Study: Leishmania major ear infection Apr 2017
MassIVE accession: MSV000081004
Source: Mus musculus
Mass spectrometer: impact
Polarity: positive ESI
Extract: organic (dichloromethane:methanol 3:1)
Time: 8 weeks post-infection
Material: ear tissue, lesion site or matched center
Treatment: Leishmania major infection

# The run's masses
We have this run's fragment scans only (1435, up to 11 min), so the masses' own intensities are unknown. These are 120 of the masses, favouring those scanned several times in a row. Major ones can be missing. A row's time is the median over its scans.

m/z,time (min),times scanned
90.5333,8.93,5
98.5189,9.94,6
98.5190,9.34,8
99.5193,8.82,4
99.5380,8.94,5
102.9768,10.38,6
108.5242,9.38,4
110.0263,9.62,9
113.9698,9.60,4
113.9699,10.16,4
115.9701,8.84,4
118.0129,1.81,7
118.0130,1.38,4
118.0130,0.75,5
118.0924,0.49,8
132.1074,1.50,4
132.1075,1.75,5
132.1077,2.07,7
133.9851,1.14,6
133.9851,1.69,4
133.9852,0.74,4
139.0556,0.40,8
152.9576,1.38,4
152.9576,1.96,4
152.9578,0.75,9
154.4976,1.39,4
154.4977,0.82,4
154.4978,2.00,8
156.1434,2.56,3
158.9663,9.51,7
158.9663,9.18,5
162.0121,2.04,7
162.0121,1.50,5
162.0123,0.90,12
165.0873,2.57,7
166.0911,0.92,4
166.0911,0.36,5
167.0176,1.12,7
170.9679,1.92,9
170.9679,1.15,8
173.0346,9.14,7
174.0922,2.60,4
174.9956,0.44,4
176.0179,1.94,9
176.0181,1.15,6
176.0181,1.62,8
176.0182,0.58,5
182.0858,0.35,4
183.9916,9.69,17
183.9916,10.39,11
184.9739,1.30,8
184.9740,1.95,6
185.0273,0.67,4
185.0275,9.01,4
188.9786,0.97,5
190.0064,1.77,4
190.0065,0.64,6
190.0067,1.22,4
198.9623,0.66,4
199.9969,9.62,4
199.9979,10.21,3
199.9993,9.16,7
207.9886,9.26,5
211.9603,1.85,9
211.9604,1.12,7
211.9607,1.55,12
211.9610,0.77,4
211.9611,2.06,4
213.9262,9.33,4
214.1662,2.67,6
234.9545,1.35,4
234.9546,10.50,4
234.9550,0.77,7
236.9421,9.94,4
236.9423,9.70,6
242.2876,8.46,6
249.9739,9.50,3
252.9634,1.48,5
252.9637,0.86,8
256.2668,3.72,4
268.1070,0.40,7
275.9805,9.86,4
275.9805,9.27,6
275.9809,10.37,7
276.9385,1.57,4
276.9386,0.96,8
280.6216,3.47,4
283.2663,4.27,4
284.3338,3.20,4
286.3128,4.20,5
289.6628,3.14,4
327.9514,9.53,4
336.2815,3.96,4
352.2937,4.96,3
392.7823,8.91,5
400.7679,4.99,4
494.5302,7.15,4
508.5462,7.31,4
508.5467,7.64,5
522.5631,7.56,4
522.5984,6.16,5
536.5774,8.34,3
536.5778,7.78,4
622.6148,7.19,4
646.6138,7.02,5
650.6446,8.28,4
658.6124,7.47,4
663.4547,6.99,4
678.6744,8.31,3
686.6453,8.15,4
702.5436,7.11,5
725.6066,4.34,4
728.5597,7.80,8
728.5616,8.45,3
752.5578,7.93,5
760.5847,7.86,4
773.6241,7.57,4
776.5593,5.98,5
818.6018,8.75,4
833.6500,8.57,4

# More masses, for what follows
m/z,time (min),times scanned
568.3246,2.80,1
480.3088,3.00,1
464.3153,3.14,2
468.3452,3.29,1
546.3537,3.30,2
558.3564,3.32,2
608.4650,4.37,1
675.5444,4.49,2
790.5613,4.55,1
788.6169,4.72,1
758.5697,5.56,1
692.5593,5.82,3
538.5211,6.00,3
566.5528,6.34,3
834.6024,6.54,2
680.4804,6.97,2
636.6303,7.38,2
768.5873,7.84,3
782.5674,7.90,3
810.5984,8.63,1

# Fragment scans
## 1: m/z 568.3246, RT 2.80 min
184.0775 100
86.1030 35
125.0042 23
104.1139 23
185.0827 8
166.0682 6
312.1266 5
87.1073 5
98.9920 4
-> Peaks explained: 312.1266 C18H18NO4+, 184.0775 C12H10NO+. Tentatively the lipid PC 18:1;O2 (C26H50NO10P, [M+H]+). Estimated probability 0.76.

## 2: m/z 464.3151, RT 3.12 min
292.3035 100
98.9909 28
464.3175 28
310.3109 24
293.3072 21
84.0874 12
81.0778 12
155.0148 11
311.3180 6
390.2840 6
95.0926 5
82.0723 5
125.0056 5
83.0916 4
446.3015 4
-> Fragments: 310.3109 C20H40NO+, 292.3035 C20H38N+. Likely the lipid LPE O-18:2 (C23H46NO6P, [M+H]+). Estimated probability 0.80.

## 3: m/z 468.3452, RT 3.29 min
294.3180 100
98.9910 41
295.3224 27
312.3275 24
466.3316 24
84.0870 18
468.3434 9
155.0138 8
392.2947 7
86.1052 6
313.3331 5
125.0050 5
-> Peaks explained: 392.2947 C20H43NO4P+, 312.3275 C20H42NO+, 294.3180 C20H40N+. Likely the lipid LPE O-18:0 (C23H50NO6P, [M+H]+). Estimated probability 0.83.

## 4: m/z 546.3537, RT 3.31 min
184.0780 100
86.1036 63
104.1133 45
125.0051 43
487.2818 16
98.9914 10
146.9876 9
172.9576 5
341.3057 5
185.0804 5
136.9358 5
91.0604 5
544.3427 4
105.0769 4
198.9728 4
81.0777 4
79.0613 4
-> Mass differences fit C3H9N to 487.2818. Likely the lipid LPC 20:3 (C28H52NO7P, [M+H]+). Some main peaks are unassigned, so the spectrum may be mixed.

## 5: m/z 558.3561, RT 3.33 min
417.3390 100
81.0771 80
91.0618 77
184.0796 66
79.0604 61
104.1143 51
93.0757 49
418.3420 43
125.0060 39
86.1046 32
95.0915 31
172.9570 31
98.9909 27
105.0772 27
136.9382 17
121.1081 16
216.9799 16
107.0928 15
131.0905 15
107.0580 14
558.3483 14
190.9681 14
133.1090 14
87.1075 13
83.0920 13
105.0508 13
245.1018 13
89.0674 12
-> [M+H]+ of LPE 24:4, C29H52NO7P (rule-based lipid annotation).

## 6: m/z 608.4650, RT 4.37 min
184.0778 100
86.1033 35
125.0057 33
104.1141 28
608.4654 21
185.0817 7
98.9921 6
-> Likely the lipid PC O-24:0 (C32H66NO7P, [M+H]+). Estimated probability 0.81.

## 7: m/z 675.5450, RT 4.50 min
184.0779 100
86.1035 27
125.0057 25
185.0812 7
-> [M+H]+ of SM 32:1;O2, C37H75N2O6P. A better scan would help confirm this. Estimated probability 0.92.

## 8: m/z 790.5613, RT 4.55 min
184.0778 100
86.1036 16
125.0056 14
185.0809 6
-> Tentatively the lipid PC 34:2;O2 (C42H80NO10P, [M+H]+). A better scan would help confirm this. Estimated probability 0.68.

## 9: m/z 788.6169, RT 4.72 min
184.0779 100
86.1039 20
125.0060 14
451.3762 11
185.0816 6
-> Likely the lipid PC 36:1 (C44H86NO8P, [M+H]+). Estimated probability 0.87.

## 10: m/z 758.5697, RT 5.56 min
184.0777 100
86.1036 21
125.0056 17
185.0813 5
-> Tentatively the lipid PC 34:2 (C42H80NO8P, [M+H]+). Estimated probability 0.53.

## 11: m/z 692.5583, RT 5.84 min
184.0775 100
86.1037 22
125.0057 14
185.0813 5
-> [M+H]+ of PC O-30:0, C38H78NO7P. Estimated probability 0.98.

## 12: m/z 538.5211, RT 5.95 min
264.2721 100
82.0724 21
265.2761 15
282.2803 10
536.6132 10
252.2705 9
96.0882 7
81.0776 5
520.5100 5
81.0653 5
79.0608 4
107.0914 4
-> Fragments: 520.5100 C34H66NO2+, 282.2803 C18H36NO+, 264.2721 C18H34N+, 252.2705 C17H34N+. Fragments are those of a ceramide. Mass fits Cer 18:1;O2/16:0, C34H67NO3, as [M+H]+. Double-bond positions are not determined.

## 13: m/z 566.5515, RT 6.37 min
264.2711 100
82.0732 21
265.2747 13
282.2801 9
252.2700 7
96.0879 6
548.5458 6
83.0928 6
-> Cer 18:1;O2/18:0, C36H71NO3, [M+H]+; ceramide by its class-specific fragments.

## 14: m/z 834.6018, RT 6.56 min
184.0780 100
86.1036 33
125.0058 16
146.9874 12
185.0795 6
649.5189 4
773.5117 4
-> [M+H]+ of PC 40:6, C48H84NO8P. Estimated probability 1.00.

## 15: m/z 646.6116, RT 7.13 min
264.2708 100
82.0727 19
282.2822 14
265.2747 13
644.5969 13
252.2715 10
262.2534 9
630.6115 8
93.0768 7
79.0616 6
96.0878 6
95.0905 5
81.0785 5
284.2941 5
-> The fragments point to ceramide: Cer 18:1;O2/24:2, C42H79NO3, [M+H]+.

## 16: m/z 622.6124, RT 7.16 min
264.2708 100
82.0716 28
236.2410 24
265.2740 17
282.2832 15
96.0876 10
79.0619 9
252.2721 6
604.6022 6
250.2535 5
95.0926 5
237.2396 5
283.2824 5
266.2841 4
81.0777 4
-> Fragment formulas: 264.2708 C18H34N+, 252.2721 C17H34N+. ceramide; Cer 18:1;O2/22:0; C40H79NO3; [M+H]+.

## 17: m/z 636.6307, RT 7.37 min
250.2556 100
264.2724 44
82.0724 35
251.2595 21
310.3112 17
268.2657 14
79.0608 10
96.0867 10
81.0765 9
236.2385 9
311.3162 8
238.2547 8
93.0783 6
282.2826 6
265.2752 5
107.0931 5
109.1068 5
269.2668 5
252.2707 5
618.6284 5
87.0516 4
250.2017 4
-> Fragments: 310.3112 C20H40NO+, 250.2556 C17H32N+. Fragments are those of a ceramide. Mass fits Cer 41:1;O2, C41H81NO3, as [M+H]+.

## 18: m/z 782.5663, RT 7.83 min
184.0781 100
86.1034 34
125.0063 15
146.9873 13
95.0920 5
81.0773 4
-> [M+H]+ of PC 36:4, C44H80NO8P. Estimated probability 1.00.

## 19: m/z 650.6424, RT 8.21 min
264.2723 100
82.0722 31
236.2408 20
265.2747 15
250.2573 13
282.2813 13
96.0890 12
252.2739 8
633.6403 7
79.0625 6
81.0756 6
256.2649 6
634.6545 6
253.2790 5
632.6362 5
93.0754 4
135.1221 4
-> Peaks explained: 632.6362 C42H82NO2+, 282.2813 C18H36NO+, 256.2649 C16H34NO+. Level 3: Cer 18:1;O2/24:0 | C42H83NO3 | [M+H]+.

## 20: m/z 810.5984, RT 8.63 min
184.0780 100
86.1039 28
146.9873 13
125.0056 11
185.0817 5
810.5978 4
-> [M+H]+ of PC 38:4, C46H84NO8P. Estimated probability 0.93.

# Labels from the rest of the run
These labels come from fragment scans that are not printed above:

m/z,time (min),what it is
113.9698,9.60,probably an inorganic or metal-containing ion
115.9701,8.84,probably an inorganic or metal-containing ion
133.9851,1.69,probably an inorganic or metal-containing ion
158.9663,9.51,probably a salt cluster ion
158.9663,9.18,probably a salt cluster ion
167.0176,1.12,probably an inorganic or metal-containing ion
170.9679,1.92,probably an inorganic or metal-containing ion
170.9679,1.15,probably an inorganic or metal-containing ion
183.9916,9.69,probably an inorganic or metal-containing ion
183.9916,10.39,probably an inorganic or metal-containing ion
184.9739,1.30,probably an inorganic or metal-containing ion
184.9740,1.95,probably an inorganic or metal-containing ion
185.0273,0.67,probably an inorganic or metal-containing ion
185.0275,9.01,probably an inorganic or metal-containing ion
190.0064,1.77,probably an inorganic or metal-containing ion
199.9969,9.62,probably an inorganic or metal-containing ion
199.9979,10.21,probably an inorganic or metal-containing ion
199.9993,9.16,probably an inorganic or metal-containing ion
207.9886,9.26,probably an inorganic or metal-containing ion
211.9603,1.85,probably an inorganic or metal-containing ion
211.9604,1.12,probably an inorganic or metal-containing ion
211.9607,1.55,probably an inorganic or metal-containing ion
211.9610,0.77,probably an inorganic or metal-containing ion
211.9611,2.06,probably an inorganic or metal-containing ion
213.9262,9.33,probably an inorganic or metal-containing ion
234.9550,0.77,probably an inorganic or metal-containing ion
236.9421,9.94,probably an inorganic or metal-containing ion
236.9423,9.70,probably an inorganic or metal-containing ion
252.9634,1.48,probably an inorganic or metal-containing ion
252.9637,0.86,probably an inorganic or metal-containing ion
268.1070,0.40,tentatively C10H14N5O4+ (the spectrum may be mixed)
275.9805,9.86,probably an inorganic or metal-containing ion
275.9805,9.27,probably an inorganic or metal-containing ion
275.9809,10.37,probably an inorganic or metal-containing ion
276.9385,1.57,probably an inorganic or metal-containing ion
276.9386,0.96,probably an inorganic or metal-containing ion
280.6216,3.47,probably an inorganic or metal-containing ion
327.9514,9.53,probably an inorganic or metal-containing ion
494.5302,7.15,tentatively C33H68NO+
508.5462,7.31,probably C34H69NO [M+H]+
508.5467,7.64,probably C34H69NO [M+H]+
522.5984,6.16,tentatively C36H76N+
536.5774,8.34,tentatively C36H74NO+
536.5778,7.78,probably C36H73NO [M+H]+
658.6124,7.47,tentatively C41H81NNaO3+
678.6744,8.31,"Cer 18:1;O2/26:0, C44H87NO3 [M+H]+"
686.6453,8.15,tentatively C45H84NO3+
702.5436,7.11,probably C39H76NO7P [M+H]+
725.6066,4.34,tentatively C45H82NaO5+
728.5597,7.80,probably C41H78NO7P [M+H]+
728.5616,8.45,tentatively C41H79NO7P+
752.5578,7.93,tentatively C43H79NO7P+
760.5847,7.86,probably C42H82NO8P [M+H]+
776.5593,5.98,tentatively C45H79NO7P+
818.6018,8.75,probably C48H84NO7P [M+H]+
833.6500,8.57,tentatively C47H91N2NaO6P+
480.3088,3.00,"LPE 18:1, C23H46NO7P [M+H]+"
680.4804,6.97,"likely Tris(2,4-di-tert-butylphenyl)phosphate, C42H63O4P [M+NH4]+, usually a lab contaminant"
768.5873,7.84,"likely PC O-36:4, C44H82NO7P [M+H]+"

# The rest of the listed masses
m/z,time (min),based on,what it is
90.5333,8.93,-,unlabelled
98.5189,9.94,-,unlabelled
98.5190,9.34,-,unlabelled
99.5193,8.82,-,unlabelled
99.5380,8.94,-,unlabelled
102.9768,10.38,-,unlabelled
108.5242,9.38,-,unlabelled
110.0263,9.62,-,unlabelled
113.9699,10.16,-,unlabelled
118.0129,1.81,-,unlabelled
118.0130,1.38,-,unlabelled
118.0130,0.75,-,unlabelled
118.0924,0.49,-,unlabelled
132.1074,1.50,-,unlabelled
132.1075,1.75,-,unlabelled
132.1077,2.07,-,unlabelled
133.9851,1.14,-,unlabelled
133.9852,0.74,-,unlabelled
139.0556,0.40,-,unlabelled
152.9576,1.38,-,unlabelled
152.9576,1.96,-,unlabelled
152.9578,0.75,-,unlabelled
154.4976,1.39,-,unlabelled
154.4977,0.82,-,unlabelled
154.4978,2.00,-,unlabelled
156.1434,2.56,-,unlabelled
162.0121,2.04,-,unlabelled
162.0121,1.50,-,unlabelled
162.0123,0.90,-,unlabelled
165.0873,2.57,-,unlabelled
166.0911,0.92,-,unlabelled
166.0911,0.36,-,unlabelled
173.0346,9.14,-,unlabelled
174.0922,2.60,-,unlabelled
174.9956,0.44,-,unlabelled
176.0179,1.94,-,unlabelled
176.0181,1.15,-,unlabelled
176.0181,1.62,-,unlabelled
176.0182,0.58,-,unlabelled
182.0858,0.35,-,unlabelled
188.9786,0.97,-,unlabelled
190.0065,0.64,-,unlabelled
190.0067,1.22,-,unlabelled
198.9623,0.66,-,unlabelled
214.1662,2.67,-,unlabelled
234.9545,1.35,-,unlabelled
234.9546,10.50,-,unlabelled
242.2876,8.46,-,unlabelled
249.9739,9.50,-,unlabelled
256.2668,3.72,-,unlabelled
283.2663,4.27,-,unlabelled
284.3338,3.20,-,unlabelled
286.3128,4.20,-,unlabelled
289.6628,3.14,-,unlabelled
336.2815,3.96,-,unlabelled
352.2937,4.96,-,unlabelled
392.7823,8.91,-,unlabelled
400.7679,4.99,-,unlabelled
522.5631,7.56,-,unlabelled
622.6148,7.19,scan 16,"Cer 18:1;O2/22:0, C40H79NO3 [M+H]+"
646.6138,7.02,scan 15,"Cer 18:1;O2/24:2, C42H79NO3 [M+H]+"
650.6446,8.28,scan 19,"Cer 18:1;O2/24:0, C42H83NO3 [M+H]+"
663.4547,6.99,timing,"probably [M+H]+ of the molecule that gives 680.4804 (likely Tris(2,4-di-tert-butylphenyl)phosphate), usually a lab contaminant"
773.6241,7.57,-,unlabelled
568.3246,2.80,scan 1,"tentatively PC 18:1;O2, C26H50NO10P [M+H]+"
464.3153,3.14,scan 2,"likely LPE O-18:2, C23H46NO6P [M+H]+"
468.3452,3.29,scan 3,"likely LPE O-18:0, C23H50NO6P [M+H]+"
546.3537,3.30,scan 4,"likely LPC 20:3, C28H52NO7P [M+H]+ (the spectrum may be mixed)"
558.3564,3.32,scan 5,"LPE 24:4, C29H52NO7P [M+H]+"
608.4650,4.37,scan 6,"likely PC O-24:0, C32H66NO7P [M+H]+"
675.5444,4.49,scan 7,"likely SM 32:1;O2, C37H75N2O6P [M+H]+"
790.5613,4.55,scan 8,"tentatively PC 34:2;O2, C42H80NO10P [M+H]+"
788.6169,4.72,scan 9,"likely PC 36:1, C44H86NO8P [M+H]+"
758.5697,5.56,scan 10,"tentatively PC 34:2, C42H80NO8P [M+H]+"
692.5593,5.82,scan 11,"PC O-30:0, C38H78NO7P [M+H]+"
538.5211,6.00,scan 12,"Cer 18:1;O2/16:0, C34H67NO3 [M+H]+"
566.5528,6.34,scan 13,"Cer 18:1;O2/18:0, C36H71NO3 [M+H]+"
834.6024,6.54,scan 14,"PC 40:6, C48H84NO8P [M+H]+"
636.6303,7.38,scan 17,"Cer 41:1;O2, C41H81NO3 [M+H]+"
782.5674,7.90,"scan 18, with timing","PC 36:4, C44H80NO8P [M+H]+, though it may just be [M+Na]+ of the molecule that gives 760.5847 (C42H82NO8P)"
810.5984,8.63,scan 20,"PC 38:4, C46H84NO8P [M+H]+"

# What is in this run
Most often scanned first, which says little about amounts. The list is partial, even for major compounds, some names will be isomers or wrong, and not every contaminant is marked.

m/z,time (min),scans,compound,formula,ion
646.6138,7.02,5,Cer 18:1;O2/24:2,C42H79NO3,[M+H]+
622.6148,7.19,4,Cer 18:1;O2/22:0,C40H79NO3,[M+H]+
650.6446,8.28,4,Cer 18:1;O2/24:0,C42H83NO3,[M+H]+
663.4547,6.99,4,"likely Tris(2,4-di-tert-butylphenyl)phosphate, usually a lab contaminant",C42H63O4P,probably [M+H]+
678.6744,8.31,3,Cer 18:1;O2/26:0,C44H87NO3,[M+H]+
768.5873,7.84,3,likely PC O-36:4,C44H82NO7P,[M+H]+
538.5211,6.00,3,Cer 18:1;O2/16:0,C34H67NO3,[M+H]+
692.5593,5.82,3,PC O-30:0,C38H78NO7P,[M+H]+
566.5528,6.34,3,Cer 18:1;O2/18:0,C36H71NO3,[M+H]+
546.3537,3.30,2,likely LPC 20:3 (the spectrum may be mixed),C28H52NO7P,[M+H]+
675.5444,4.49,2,likely SM 32:1;O2,C37H75N2O6P,[M+H]+
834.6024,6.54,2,PC 40:6,C48H84NO8P,[M+H]+
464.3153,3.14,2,likely LPE O-18:2,C23H46NO6P,[M+H]+
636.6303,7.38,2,Cer 41:1;O2,C41H81NO3,[M+H]+
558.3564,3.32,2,LPE 24:4,C29H52NO7P,[M+H]+
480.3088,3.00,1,LPE 18:1,C23H46NO7P,[M+H]+
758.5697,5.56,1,tentatively PC 34:2,C42H80NO8P,[M+H]+
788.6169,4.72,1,likely PC 36:1,C44H86NO8P,[M+H]+
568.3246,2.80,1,tentatively PC 18:1;O2,C26H50NO10P,[M+H]+
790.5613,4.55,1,tentatively PC 34:2;O2,C42H80NO10P,[M+H]+
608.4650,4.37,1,likely PC O-24:0,C32H66NO7P,[M+H]+
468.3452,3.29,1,likely LPE O-18:0,C23H50NO6P,[M+H]+
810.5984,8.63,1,PC 38:4,C46H84NO8P,[M+H]+